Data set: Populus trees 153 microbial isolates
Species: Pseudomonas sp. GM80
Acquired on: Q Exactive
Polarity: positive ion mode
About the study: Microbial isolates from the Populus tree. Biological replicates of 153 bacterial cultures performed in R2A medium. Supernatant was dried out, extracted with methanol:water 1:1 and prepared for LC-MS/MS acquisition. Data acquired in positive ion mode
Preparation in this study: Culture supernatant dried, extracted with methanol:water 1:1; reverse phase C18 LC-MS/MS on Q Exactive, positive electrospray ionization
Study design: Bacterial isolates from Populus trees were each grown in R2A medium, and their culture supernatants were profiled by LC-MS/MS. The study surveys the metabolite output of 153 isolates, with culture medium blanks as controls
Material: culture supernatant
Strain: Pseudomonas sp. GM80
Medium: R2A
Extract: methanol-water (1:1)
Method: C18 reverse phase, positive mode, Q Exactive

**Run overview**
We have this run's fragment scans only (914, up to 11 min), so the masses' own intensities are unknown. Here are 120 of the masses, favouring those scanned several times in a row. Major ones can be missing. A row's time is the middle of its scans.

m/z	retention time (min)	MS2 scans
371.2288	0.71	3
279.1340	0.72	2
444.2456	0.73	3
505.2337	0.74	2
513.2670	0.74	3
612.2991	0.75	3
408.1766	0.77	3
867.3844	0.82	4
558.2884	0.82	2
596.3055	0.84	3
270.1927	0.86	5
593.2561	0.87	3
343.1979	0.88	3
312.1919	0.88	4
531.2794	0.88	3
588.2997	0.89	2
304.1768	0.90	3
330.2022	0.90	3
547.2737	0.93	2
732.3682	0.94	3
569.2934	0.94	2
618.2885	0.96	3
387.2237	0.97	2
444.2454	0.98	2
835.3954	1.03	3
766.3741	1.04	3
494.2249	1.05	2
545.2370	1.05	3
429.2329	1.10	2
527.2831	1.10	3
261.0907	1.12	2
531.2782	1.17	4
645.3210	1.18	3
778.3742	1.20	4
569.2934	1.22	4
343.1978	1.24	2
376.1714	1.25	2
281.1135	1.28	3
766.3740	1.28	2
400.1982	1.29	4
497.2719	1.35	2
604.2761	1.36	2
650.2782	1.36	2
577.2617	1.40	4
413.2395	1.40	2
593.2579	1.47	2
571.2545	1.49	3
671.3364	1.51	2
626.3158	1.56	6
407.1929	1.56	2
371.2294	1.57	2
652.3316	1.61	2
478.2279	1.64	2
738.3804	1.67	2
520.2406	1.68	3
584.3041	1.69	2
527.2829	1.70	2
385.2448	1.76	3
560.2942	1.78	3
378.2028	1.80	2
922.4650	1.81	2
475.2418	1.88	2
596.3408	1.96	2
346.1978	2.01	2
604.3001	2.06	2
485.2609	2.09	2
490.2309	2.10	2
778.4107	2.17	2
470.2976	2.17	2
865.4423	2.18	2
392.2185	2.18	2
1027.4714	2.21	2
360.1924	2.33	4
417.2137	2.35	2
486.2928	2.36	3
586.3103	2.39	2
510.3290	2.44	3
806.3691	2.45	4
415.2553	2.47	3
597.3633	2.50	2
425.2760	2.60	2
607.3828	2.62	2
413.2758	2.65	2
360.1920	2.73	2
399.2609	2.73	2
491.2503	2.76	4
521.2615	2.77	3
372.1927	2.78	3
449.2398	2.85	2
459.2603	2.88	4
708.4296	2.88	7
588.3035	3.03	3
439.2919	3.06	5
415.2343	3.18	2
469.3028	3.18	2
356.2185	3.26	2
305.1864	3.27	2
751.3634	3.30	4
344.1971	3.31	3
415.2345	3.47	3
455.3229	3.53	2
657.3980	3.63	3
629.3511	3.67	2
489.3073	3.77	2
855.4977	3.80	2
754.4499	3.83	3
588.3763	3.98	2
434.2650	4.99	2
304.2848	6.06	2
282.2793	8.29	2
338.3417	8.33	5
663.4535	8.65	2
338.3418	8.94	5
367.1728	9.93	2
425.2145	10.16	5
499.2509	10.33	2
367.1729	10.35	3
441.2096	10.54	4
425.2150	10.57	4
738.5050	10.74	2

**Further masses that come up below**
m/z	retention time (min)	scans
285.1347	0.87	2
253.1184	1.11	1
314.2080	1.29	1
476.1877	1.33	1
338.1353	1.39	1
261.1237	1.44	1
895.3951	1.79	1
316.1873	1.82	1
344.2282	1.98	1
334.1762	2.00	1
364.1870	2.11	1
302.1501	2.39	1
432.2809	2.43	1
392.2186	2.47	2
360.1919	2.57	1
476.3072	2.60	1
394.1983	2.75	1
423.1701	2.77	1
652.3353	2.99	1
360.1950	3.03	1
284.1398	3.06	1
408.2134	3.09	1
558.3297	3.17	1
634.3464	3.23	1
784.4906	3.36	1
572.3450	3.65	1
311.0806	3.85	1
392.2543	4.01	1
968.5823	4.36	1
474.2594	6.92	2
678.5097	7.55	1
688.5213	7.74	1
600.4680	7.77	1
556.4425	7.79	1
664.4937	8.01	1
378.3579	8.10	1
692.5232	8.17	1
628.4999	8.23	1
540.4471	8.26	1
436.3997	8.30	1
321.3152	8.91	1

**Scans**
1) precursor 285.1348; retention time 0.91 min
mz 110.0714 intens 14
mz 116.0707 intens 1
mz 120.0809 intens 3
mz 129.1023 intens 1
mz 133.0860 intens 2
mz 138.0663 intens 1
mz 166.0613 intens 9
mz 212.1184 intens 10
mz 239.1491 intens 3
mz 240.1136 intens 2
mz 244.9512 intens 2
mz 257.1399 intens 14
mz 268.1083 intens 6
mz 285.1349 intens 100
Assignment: [M+H]+ of C15H16N4O2; a weak lead is CYCLO(-HIS-PHE), O=C1NC(Cc2cnc[nH]2)C(=O)NC1Cc1ccccc1 or something close to it. Estimated probability 0.65. Class: Carboxylic acids and derivatives.

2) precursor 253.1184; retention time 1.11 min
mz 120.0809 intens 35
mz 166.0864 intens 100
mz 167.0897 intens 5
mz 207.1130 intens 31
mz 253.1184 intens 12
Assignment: C12H16N2O4, [M+H]+: Ser-phe or an isomer (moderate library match). NC(CO)C(=O)NC(Cc1ccccc1)C(=O)O

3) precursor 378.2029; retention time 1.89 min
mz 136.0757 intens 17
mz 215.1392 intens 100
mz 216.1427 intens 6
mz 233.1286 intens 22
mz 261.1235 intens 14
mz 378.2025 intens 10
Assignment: Likely Tyr-Pro-Val, CC(C)C(NC(=O)C1CCCN1C(=O)C(N)Cc1ccc(O)cc1)C(=O)O or a close isomer (C19H27N3O5, [M+H]+). Estimated probability 0.74. Class: Carboxylic acids and derivatives.

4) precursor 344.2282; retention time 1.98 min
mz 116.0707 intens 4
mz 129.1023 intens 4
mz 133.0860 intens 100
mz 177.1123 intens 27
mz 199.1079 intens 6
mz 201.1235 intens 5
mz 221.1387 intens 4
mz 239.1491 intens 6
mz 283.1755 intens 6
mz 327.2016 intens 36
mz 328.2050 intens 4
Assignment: [M+NH4]+ of C14H30O8, probably heptaethylene glycol, OCCOCCOCCOCCOCCOCCOCCO. Estimated probability 0.80.
Ranked candidates for C14H30O8 [M+NH4]+: heptaethylene glycol, OCCOCCOCCOCCOCCOCCOCCO: 80%; none of these: 20%

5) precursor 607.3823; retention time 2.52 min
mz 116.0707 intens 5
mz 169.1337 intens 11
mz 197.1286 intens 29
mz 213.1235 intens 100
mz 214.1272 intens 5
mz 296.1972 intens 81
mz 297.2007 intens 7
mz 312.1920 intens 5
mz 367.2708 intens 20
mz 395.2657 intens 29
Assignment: [M+H]+ of C30H50N6O7; a weak lead is CC(C)C(NC(=O)C1CCCN1)C(=O)NC(C(=O)NC(C(=O)N1CCCC1C(=O)N1CCCC1C(=O)O)C(C)C)C(C)C or something close to it. Estimated probability 0.65. Class: Polypeptides.

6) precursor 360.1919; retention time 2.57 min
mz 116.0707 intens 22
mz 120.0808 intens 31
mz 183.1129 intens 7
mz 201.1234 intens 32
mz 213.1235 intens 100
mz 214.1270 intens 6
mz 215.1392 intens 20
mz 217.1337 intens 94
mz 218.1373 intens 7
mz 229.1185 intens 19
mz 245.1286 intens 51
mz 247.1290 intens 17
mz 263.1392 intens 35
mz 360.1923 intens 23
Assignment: [M+H]+ of C19H25N3O4; a weak lead is Pro-Phe-Pro, O=C(NC(Cc1ccccc1)C(=O)N1CCCC1C(=O)O)C1CCCN1 or something close to it. Estimated probability 0.51. Class: Polypeptides.
Ranked candidates for C19H25N3O4 [M+H]+: Pro-Phe-Pro, O=C(NC(Cc1ccccc1)C(=O)N1CCCC1C(=O)O)C1CCCN1: 28%; Phe-Pro-Pro, NC(Cc1ccccc1)C(=O)N1CCCC1C(=O)N1CCCC1C(=O)O: 22%; none of these: 50%

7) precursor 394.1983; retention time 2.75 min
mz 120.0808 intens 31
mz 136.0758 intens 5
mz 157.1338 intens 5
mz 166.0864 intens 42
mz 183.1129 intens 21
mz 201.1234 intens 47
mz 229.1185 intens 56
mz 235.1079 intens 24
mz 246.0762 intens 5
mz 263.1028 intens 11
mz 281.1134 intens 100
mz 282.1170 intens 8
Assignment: [M+H]+ of C19H27N3O6; a weak lead is Leu-Asp-Phe, CC(C)CC(N)C(=O)NC(CC(=O)O)C(=O)NC(Cc1ccccc1)C(=O)O or something close to it. Estimated probability 0.51.

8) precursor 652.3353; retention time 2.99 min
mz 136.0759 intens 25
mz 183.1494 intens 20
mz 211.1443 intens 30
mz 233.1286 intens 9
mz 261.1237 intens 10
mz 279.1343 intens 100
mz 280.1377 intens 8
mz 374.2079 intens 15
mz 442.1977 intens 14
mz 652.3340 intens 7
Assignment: [M+H]+ of C34H45N5O8; a weak lead is CC(C)CC(N)C(=O)N1CCCC1C(=O)NC(Cc1ccc(O)cc1)C(=O)N1CCCC1C(=O)NC(Cc1ccc(O)cc1)C(=O)O or something close to it. Estimated probability 0.51.
Ranked candidates for C34H45N5O8 [M+H]+: CC(C)CC(N)C(=O)N1CCCC1C(=O)NC(Cc1ccc(O)cc1)C(=O)N1CCCC1C(=O)NC(Cc1ccc(O)cc1)C(=O)O: 24%; CCC(C)C(N)C(=O)N1CCCC1C(=O)NC(Cc1ccc(O)cc1)C(=O)N1CCCC1C(=O)NC(Cc1ccc(O)cc1)C(=O)O (in silico): 4%; none of these: 72%

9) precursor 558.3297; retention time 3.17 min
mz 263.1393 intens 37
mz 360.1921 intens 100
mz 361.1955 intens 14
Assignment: Likely CC(C)C(N)C(=O)NC(C(=O)N1CCCC1C(=O)N1CCCC1C(=O)NC(Cc1ccccc1)C(=O)O)C(C)C or a close isomer (C29H43N5O6, [M+H]+). Estimated probability 0.78. Class: Polypeptides.

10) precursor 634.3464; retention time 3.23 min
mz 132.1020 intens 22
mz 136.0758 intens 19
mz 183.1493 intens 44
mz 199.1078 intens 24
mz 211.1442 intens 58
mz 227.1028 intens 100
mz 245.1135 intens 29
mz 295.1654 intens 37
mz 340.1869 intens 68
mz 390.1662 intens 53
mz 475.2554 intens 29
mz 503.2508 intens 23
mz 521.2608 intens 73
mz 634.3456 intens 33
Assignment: [M+H]+ of C31H47N5O9; a weak lead is CCC(C)C(NC(=O)C(Cc1ccc(O)cc1)NC(=O)C(CC(C)C)NC(=O)C1CCCN1C(=O)C(N)CCC(=O)O)C(=O)O or something close to it. Estimated probability 0.51. Class: Polypeptides.

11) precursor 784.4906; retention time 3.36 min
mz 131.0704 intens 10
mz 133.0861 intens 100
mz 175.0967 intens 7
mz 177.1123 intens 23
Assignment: Tentatively HO-PEG17-OH, OCCOCCOCCOCCOCCOCCOCCOCCOCCOCCOCCOCCOCCOCCOCCOCCOCCO (C34H70O18, [M+NH4]+). Estimated probability 0.56.
Ranked candidates for C34H70O18 [M+NH4]+: HO-PEG17-OH, OCCOCCOCCOCCOCCOCCOCCOCCOCCOCCOCCOCCOCCOCCOCCOCCOCCO: 56%; none of these: 44%

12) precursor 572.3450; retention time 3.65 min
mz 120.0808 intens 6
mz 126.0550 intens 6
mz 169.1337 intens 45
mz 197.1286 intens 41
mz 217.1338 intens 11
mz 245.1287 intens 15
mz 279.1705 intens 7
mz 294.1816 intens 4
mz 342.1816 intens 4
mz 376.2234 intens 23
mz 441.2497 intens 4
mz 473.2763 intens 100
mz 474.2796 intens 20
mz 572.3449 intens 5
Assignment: [M+H]+ of C30H45N5O6; a weak lead is CC(C)CC(NC(=O)C(Cc1ccccc1)NC(=O)C1CCCN1C(=O)C1CCCN1C(=O)C(N)C(C)C)C(=O)O or something close to it. Estimated probability 0.56.

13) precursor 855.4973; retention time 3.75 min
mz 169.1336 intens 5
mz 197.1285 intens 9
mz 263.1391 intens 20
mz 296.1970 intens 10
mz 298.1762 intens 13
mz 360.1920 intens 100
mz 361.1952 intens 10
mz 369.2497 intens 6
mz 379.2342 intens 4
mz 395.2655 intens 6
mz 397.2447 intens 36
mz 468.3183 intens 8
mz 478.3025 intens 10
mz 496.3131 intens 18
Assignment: [M+H]+ of C43H66N8O10; a weak lead is CC(C)C(NC(=O)C(NC(=O)C1CCCN1C(=O)C(N)C(C)O)C(C)C)C(=O)NC(C(=O)N1CCCC1C(=O)N1CCCC1C(=O)NC(Cc1ccccc1)C(=O)O)C(C)C or something close to it. Estimated probability 0.62.

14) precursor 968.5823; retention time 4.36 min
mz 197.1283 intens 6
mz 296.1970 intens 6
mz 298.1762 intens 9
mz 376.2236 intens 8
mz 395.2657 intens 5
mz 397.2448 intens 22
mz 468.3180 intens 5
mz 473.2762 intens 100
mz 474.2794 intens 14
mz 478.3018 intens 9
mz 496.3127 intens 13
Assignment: [M+H]+ of C49H77N9O11; a weak lead is CC(C)CC(NC(=O)C(Cc1ccccc1)NC(=O)C1CCCN1C(=O)C1CCCN1C(=O)C(NC(=O)C(NC(=O)C(NC(=O)C1CCCN1C(=O)C(N)C(C)O)C(C)C)C(C)C)C(C)C)C(=O)O or something close to it. Estimated probability 0.51.
Ranked candidates for C49H77N9O11 [M+H]+: CC(C)CC(NC(=O)C(Cc1ccccc1)NC(=O)C1CCCN1C(=O)C1CCCN1C(=O)C(NC(=O)C(NC(=O)C(NC(=O)C1CCCN1C(=O)C(N)C(C)O)C(C)C)C(C)C)C(C)C)C(=O)O: 38%; none of these: 62%

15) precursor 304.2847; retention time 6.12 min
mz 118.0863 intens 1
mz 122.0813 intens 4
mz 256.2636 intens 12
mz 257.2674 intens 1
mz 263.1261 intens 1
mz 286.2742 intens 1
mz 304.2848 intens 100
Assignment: [M+H]+ of C17H37NO3; a weak lead is N,N-bis(2-hydroxyethyl)tridecan-1-amine oxide, CCCCCCCCCCCCC[N+]([O-])(CCO)CCO or something close to it. Estimated probability 0.69. Class: Organonitrogen compounds.

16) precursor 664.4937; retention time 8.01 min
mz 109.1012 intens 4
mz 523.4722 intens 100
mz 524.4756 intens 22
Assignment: phosphatidylethanolamine; PE 30:0; C35H70NO8P; [M+H]+. Only the total of carbons and double bonds is known.

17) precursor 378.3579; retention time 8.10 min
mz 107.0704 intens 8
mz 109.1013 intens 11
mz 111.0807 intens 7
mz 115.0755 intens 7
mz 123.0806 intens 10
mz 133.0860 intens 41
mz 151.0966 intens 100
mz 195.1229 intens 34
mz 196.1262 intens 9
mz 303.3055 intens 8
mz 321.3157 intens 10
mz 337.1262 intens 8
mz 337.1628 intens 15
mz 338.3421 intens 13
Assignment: [M+NH4]+ of C21H44O4; a weak lead is 2-[2-(2-pentadecoxyethoxy)ethoxy]ethanol, CCCCCCCCCCCCCCCOCCOCCOCCO or something close to it. Estimated probability 0.54.

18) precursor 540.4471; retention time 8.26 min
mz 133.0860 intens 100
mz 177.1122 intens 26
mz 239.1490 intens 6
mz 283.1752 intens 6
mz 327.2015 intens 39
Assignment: [M+NH4]+ of C28H58O8; a weak lead is CCCCCCCCCCCCCCOCCOCCOCCOCCOCCOCCOCCO or something close to it. Estimated probability 0.51. Class: Organooxygen compounds.

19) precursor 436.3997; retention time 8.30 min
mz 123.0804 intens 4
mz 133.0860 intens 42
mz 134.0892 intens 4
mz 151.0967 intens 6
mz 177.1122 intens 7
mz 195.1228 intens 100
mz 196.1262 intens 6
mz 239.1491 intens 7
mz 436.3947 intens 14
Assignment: [M+NH4]+ of C24H50O5; a weak lead is 2-[2-[2-(2-hexadecoxyethoxy)ethoxy]ethoxy]ethanol, CCCCCCCCCCCCCCCCOCCOCCOCCOCCO or something close to it. Estimated probability 0.69. Class: Organooxygen compounds.

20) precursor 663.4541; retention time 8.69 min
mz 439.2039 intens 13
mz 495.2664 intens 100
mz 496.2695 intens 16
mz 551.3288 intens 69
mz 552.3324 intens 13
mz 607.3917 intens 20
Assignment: Putatively Tris(2,4-di-tert-butylphenyl)phosphate (C42H63O4P, [M+H]+): O=P(Oc1ccc(C(C)(C)C)cc1C(C)(C)C)(Oc1ccc(C(C)(C)C)cc1C(C)(C)C)Oc1ccc(C(C)(C)C)cc1C(C)(C)C

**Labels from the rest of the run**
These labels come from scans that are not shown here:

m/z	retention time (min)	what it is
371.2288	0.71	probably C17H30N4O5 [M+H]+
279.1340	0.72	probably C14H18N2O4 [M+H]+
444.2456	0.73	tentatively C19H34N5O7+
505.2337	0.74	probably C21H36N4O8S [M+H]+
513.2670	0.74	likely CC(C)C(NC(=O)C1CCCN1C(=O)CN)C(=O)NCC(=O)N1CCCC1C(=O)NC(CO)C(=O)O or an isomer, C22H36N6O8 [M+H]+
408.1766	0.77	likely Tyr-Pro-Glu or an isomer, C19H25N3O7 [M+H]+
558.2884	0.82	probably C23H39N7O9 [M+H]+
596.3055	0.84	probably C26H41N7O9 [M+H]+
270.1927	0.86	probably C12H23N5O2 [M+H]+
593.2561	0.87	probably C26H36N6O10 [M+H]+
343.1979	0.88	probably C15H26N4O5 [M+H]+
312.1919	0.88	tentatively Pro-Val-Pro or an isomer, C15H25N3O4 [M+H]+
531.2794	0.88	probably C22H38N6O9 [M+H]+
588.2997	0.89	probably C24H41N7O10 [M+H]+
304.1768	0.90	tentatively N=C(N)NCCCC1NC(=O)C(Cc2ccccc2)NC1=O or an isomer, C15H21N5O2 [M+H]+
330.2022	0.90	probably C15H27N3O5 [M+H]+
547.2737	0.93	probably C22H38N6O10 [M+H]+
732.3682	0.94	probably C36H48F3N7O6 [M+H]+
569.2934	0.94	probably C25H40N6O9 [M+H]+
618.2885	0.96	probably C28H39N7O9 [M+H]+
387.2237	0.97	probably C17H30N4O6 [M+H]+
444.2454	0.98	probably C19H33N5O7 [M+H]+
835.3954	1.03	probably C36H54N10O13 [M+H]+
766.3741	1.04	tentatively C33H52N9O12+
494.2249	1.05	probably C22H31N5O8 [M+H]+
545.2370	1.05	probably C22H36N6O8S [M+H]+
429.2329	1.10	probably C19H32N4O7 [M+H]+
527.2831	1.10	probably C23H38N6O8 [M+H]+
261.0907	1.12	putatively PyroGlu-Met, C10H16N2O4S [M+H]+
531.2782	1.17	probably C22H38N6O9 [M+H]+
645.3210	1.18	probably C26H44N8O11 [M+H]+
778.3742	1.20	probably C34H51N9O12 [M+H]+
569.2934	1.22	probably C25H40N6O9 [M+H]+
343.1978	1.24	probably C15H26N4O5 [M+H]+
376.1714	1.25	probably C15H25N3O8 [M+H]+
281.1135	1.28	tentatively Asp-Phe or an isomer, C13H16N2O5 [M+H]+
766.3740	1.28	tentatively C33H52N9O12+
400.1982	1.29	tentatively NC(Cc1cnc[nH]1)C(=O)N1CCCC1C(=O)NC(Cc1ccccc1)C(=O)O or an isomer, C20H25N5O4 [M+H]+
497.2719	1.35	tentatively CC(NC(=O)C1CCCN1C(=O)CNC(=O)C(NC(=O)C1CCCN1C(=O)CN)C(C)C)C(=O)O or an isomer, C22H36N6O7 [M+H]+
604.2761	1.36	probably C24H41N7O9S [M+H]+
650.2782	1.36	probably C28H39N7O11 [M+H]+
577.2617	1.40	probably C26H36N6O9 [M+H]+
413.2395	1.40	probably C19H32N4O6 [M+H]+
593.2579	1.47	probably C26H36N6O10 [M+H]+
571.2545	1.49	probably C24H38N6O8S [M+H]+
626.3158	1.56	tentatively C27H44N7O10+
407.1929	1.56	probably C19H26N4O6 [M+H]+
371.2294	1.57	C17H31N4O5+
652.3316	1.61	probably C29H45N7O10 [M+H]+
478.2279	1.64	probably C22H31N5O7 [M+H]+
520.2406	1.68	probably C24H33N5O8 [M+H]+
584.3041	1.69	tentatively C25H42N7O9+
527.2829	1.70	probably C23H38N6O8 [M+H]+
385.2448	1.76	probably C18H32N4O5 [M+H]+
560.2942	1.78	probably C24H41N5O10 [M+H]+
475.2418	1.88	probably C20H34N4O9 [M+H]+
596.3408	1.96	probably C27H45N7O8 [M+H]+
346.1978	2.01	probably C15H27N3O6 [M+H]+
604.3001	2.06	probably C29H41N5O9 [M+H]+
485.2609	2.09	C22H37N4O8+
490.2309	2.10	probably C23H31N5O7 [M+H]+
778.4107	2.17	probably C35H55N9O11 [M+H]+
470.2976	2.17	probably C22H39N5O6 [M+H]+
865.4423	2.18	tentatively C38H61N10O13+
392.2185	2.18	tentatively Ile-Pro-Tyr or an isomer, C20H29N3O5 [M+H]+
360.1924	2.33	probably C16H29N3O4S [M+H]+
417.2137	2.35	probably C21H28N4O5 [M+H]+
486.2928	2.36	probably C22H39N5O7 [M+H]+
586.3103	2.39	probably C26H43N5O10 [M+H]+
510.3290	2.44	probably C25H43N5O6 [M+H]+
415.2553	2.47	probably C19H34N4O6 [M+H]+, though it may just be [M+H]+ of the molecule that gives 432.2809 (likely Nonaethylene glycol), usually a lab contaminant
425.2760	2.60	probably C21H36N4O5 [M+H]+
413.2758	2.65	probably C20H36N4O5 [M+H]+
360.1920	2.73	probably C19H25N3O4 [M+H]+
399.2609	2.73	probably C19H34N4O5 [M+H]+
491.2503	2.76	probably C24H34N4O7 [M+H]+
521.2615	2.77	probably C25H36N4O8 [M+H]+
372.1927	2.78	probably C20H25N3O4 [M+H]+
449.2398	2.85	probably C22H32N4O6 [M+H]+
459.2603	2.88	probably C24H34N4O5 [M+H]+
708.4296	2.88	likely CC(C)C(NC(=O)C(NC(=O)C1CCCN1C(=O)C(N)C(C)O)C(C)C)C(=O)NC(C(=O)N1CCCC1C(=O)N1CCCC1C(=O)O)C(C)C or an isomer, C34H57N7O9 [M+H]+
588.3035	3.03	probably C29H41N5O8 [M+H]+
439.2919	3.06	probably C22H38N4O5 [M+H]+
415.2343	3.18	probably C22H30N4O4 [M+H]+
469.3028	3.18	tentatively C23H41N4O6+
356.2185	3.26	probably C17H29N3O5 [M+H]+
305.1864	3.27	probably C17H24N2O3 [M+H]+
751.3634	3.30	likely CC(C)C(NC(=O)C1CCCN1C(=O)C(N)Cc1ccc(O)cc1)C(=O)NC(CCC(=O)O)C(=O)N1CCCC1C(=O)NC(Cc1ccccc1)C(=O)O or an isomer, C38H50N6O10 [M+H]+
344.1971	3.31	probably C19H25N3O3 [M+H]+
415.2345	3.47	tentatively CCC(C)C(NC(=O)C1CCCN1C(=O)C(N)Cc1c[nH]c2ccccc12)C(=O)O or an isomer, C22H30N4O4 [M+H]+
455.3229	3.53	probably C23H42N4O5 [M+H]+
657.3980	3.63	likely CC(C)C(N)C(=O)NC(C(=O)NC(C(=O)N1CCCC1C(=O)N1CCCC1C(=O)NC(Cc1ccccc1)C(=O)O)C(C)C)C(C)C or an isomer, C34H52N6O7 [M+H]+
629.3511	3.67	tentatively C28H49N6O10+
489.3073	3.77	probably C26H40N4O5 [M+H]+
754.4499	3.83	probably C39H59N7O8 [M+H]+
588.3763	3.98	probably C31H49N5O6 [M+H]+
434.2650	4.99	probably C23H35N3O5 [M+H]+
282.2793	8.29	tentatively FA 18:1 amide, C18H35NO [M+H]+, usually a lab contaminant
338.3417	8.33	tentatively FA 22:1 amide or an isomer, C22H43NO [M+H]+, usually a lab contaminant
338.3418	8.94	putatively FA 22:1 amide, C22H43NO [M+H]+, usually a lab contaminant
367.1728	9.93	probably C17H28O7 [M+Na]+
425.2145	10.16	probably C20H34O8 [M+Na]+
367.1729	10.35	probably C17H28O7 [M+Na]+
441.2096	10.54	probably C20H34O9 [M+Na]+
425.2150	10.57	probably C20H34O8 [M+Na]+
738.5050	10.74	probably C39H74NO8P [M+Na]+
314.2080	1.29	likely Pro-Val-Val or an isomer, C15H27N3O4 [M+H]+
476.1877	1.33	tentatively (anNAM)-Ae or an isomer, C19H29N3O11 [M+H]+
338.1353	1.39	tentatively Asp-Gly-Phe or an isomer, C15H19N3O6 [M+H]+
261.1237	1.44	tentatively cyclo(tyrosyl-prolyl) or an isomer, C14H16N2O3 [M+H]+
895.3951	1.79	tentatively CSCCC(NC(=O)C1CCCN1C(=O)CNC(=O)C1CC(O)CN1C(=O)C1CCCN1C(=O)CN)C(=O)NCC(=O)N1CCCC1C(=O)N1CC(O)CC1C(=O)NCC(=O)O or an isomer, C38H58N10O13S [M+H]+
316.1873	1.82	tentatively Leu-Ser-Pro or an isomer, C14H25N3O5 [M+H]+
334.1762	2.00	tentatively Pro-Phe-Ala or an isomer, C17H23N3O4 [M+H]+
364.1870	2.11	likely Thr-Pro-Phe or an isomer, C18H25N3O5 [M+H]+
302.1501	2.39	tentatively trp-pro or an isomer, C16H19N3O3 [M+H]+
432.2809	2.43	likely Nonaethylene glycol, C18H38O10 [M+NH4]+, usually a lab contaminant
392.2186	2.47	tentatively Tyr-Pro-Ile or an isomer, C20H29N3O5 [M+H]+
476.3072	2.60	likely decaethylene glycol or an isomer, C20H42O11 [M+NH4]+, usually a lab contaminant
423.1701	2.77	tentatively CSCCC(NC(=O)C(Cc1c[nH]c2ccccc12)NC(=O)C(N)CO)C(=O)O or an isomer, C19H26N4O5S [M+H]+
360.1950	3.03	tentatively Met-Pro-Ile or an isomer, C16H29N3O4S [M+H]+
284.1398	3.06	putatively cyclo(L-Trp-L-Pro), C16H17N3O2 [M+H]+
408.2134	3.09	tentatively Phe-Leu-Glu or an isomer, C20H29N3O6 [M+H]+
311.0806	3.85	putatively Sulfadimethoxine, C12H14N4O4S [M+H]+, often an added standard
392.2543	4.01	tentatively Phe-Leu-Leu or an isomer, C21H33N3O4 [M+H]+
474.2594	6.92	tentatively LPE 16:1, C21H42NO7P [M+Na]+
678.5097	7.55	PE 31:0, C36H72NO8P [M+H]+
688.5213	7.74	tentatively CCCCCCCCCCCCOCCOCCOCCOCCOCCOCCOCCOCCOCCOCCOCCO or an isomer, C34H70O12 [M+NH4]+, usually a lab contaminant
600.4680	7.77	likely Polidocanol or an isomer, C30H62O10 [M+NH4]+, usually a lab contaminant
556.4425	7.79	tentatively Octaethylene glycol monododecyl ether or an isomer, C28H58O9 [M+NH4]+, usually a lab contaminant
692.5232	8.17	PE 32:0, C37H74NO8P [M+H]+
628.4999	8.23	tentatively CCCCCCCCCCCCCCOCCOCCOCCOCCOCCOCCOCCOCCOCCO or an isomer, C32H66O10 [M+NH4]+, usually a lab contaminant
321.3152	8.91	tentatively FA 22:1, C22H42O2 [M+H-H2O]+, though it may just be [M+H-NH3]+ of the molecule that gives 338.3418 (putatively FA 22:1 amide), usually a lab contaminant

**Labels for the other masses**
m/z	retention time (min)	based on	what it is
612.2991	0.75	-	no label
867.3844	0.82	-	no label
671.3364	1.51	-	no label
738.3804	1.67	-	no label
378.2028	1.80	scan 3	likely Tyr-Pro-Val or an isomer, C19H27N3O5 [M+H]+
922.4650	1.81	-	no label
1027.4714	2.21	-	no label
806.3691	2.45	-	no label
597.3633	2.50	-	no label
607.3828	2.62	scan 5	tentatively CC(C)C(NC(=O)C1CCCN1)C(=O)NC(C(=O)NC(C(=O)N1CCCC1C(=O)N1CCCC1C(=O)O)C(C)C)C(C)C or an isomer, C30H50N6O7 [M+H]+
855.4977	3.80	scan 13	tentatively CC(C)C(NC(=O)C(NC(=O)C1CCCN1C(=O)C(N)C(C)O)C(C)C)C(=O)NC(C(=O)N1CCCC1C(=O)N1CCCC1C(=O)NC(Cc1ccccc1)C(=O)O)C(C)C or an isomer, C43H66N8O10 [M+H]+
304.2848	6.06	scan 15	tentatively N,N-bis(2-hydroxyethyl)tridecan-1-amine oxide or an isomer, C17H37NO3 [M+H]+, usually a lab contaminant
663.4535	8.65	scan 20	putatively Tris(2,4-di-tert-butylphenyl)phosphate, C42H63O4P [M+H]+, usually a lab contaminant
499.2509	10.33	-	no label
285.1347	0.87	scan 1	tentatively CYCLO(-HIS-PHE) or an isomer, C15H16N4O2 [M+H]+
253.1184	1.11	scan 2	tentatively Ser-phe or an isomer, C12H16N2O4 [M+H]+
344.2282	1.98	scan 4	likely heptaethylene glycol, C14H30O8 [M+NH4]+, usually a lab contaminant
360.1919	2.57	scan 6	tentatively Pro-Phe-Pro or an isomer, C19H25N3O4 [M+H]+
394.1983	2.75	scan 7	tentatively Leu-Asp-Phe or an isomer, C19H27N3O6 [M+H]+
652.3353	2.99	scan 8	tentatively CC(C)CC(N)C(=O)N1CCCC1C(=O)NC(Cc1ccc(O)cc1)C(=O)N1CCCC1C(=O)NC(Cc1ccc(O)cc1)C(=O)O or an isomer, C34H45N5O8 [M+H]+
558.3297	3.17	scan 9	likely CC(C)C(N)C(=O)NC(C(=O)N1CCCC1C(=O)N1CCCC1C(=O)NC(Cc1ccccc1)C(=O)O)C(C)C or an isomer, C29H43N5O6 [M+H]+
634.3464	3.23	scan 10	tentatively CCC(C)C(NC(=O)C(Cc1ccc(O)cc1)NC(=O)C(CC(C)C)NC(=O)C1CCCN1C(=O)C(N)CCC(=O)O)C(=O)O or an isomer, C31H47N5O9 [M+H]+
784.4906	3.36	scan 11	tentatively HO-PEG17-OH, C34H70O18 [M+NH4]+, usually a lab contaminant
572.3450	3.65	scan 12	tentatively CC(C)CC(NC(=O)C(Cc1ccccc1)NC(=O)C1CCCN1C(=O)C1CCCN1C(=O)C(N)C(C)C)C(=O)O or an isomer, C30H45N5O6 [M+H]+
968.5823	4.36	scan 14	tentatively CC(C)CC(NC(=O)C(Cc1ccccc1)NC(=O)C1CCCN1C(=O)C1CCCN1C(=O)C(NC(=O)C(NC(=O)C(NC(=O)C1CCCN1C(=O)C(N)C(C)O)C(C)C)C(C)C)C(C)C)C(=O)O or an isomer, C49H77N9O11 [M+H]+
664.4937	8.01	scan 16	PE 30:0, C35H70NO8P [M+H]+
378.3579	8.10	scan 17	tentatively 2-[2-(2-pentadecoxyethoxy)ethoxy]ethanol or an isomer, C21H44O4 [M+NH4]+, usually a lab contaminant
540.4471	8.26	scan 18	tentatively CCCCCCCCCCCCCCOCCOCCOCCOCCOCCOCCOCCO or an isomer, C28H58O8 [M+NH4]+, usually a lab contaminant
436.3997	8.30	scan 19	tentatively 2-[2-[2-(2-hexadecoxyethoxy)ethoxy]ethoxy]ethanol or an isomer, C24H50O5 [M+NH4]+, usually a lab contaminant

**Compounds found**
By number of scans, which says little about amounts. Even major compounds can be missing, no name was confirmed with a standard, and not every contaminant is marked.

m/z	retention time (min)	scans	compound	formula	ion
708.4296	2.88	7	likely CC(C)C(NC(=O)C(NC(=O)C1CCCN1C(=O)C(N)C(C)O)C(C)C)C(=O)NC(C(=O)N1CCCC1C(=O)N1CCCC1C(=O)O)C(C)C or an isomer	C34H57N7O9	[M+H]+
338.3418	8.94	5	putatively FA 22:1 amide, usually a lab contaminant	C22H43NO	[M+H]+
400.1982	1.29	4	tentatively NC(Cc1cnc[nH]1)C(=O)N1CCCC1C(=O)NC(Cc1ccccc1)C(=O)O or an isomer	C20H25N5O4	[M+H]+
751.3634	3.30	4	likely CC(C)C(NC(=O)C1CCCN1C(=O)C(N)Cc1ccc(O)cc1)C(=O)NC(CCC(=O)O)C(=O)N1CCCC1C(=O)NC(Cc1ccccc1)C(=O)O or an isomer	C38H50N6O10	[M+H]+
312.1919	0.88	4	tentatively Pro-Val-Pro or an isomer	C15H25N3O4	[M+H]+
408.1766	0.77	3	likely Tyr-Pro-Glu or an isomer	C19H25N3O7	[M+H]+
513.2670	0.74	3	likely CC(C)C(NC(=O)C1CCCN1C(=O)CN)C(=O)NCC(=O)N1CCCC1C(=O)NC(CO)C(=O)O or an isomer	C22H36N6O8	[M+H]+
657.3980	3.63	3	likely CC(C)C(N)C(=O)NC(C(=O)NC(C(=O)N1CCCC1C(=O)N1CCCC1C(=O)NC(Cc1ccccc1)C(=O)O)C(C)C)C(C)C or an isomer	C34H52N6O7	[M+H]+
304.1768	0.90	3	tentatively N=C(N)NCCCC1NC(=O)C(Cc2ccccc2)NC1=O or an isomer	C15H21N5O2	[M+H]+
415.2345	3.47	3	tentatively CCC(C)C(NC(=O)C1CCCN1C(=O)C(N)Cc1c[nH]c2ccccc12)C(=O)O or an isomer	C22H30N4O4	[M+H]+
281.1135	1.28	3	tentatively Asp-Phe or an isomer	C13H16N2O5	[M+H]+
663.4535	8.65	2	putatively Tris(2,4-di-tert-butylphenyl)phosphate, usually a lab contaminant	C42H63O4P	[M+H]+
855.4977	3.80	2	tentatively CC(C)C(NC(=O)C(NC(=O)C1CCCN1C(=O)C(N)C(C)O)C(C)C)C(=O)NC(C(=O)N1CCCC1C(=O)N1CCCC1C(=O)NC(Cc1ccccc1)C(=O)O)C(C)C or an isomer	C43H66N8O10	[M+H]+
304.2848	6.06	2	tentatively N,N-bis(2-hydroxyethyl)tridecan-1-amine oxide or an isomer, usually a lab contaminant	C17H37NO3	[M+H]+
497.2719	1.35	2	tentatively CC(NC(=O)C1CCCN1C(=O)CNC(=O)C(NC(=O)C1CCCN1C(=O)CN)C(C)C)C(=O)O or an isomer	C22H36N6O7	[M+H]+
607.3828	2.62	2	tentatively CC(C)C(NC(=O)C1CCCN1)C(=O)NC(C(=O)NC(C(=O)N1CCCC1C(=O)N1CCCC1C(=O)O)C(C)C)C(C)C or an isomer	C30H50N6O7	[M+H]+
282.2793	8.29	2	tentatively FA 18:1 amide, usually a lab contaminant	C18H35NO	[M+H]+
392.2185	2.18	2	tentatively Ile-Pro-Tyr or an isomer	C20H29N3O5	[M+H]+
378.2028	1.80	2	likely Tyr-Pro-Val or an isomer	C19H27N3O5	[M+H]+
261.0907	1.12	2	putatively PyroGlu-Met	C10H16N2O4S	[M+H]+
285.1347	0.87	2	tentatively CYCLO(-HIS-PHE) or an isomer	C15H16N4O2	[M+H]+
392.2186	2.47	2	tentatively Tyr-Pro-Ile or an isomer	C20H29N3O5	[M+H]+
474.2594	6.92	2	tentatively LPE 16:1	C21H42NO7P	[M+Na]+
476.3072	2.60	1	likely decaethylene glycol or an isomer, usually a lab contaminant	C20H42O11	[M+NH4]+
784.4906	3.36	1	tentatively HO-PEG17-OH, usually a lab contaminant	C34H70O18	[M+NH4]+
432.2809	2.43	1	likely Nonaethylene glycol, usually a lab contaminant	C18H38O10	[M+NH4]+
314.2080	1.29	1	likely Pro-Val-Val or an isomer	C15H27N3O4	[M+H]+
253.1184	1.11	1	tentatively Ser-phe or an isomer	C12H16N2O4	[M+H]+
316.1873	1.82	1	tentatively Leu-Ser-Pro or an isomer	C14H25N3O5	[M+H]+
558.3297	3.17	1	likely CC(C)C(N)C(=O)NC(C(=O)N1CCCC1C(=O)N1CCCC1C(=O)NC(Cc1ccccc1)C(=O)O)C(C)C or an isomer	C29H43N5O6	[M+H]+
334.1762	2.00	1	tentatively Pro-Phe-Ala or an isomer	C17H23N3O4	[M+H]+
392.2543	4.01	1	tentatively Phe-Leu-Leu or an isomer	C21H33N3O4	[M+H]+
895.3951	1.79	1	tentatively CSCCC(NC(=O)C1CCCN1C(=O)CNC(=O)C1CC(O)CN1C(=O)C1CCCN1C(=O)CN)C(=O)NCC(=O)N1CCCC1C(=O)N1CC(O)CC1C(=O)NCC(=O)O or an isomer	C38H58N10O13S	[M+H]+
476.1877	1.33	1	tentatively (anNAM)-Ae or an isomer	C19H29N3O11	[M+H]+
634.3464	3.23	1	tentatively CCC(C)C(NC(=O)C(Cc1ccc(O)cc1)NC(=O)C(CC(C)C)NC(=O)C1CCCN1C(=O)C(N)CCC(=O)O)C(=O)O or an isomer	C31H47N5O9	[M+H]+
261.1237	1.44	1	tentatively cyclo(tyrosyl-prolyl) or an isomer	C14H16N2O3	[M+H]+
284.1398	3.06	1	putatively cyclo(L-Trp-L-Pro)	C16H17N3O2	[M+H]+
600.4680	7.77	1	likely Polidocanol or an isomer, usually a lab contaminant	C30H62O10	[M+NH4]+
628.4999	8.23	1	tentatively CCCCCCCCCCCCCCOCCOCCOCCOCCOCCOCCOCCOCCOCCO or an isomer, usually a lab contaminant	C32H66O10	[M+NH4]+
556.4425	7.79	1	tentatively Octaethylene glycol monododecyl ether or an isomer, usually a lab contaminant	C28H58O9	[M+NH4]+
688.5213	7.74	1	tentatively CCCCCCCCCCCCOCCOCCOCCOCCOCCOCCOCCOCCOCCOCCOCCO or an isomer, usually a lab contaminant	C34H70O12	[M+NH4]+
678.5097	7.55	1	PE 31:0	C36H72NO8P	[M+H]+
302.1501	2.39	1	tentatively trp-pro or an isomer	C16H19N3O3	[M+H]+
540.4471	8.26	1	tentatively CCCCCCCCCCCCCCOCCOCCOCCOCCOCCOCCOCCO or an isomer, usually a lab contaminant	C28H58O8	[M+NH4]+
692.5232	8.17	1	PE 32:0	C37H74NO8P	[M+H]+
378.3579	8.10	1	tentatively 2-[2-(2-pentadecoxyethoxy)ethoxy]ethanol or an isomer, usually a lab contaminant	C21H44O4	[M+NH4]+
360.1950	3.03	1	tentatively Met-Pro-Ile or an isomer	C16H29N3O4S	[M+H]+
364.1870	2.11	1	likely Thr-Pro-Phe or an isomer	C18H25N3O5	[M+H]+
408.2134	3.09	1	tentatively Phe-Leu-Glu or an isomer	C20H29N3O6	[M+H]+
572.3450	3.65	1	tentatively CC(C)CC(NC(=O)C(Cc1ccccc1)NC(=O)C1CCCN1C(=O)C1CCCN1C(=O)C(N)C(C)C)C(=O)O or an isomer	C30H45N5O6	[M+H]+
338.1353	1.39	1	tentatively Asp-Gly-Phe or an isomer	C15H19N3O6	[M+H]+
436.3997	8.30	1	tentatively 2-[2-[2-(2-hexadecoxyethoxy)ethoxy]ethoxy]ethanol or an isomer, usually a lab contaminant	C24H50O5	[M+NH4]+
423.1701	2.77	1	tentatively CSCCC(NC(=O)C(Cc1c[nH]c2ccccc12)NC(=O)C(N)CO)C(=O)O or an isomer	C19H26N4O5S	[M+H]+
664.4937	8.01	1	PE 30:0	C35H70NO8P	[M+H]+
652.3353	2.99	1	tentatively CC(C)CC(N)C(=O)N1CCCC1C(=O)NC(Cc1ccc(O)cc1)C(=O)N1CCCC1C(=O)NC(Cc1ccc(O)cc1)C(=O)O or an isomer	C34H45N5O8	[M+H]+
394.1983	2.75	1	tentatively Leu-Asp-Phe or an isomer	C19H27N3O6	[M+H]+
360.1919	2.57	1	tentatively Pro-Phe-Pro or an isomer	C19H25N3O4	[M+H]+
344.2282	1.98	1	likely heptaethylene glycol, usually a lab contaminant	C14H30O8	[M+NH4]+
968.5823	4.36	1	tentatively CC(C)CC(NC(=O)C(Cc1ccccc1)NC(=O)C1CCCN1C(=O)C1CCCN1C(=O)C(NC(=O)C(NC(=O)C(NC(=O)C1CCCN1C(=O)C(N)C(C)O)C(C)C)C(C)C)C(C)C)C(=O)O or an isomer	C49H77N9O11	[M+H]+
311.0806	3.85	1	putatively Sulfadimethoxine, often an added standard	C12H14N4O4S	[M+H]+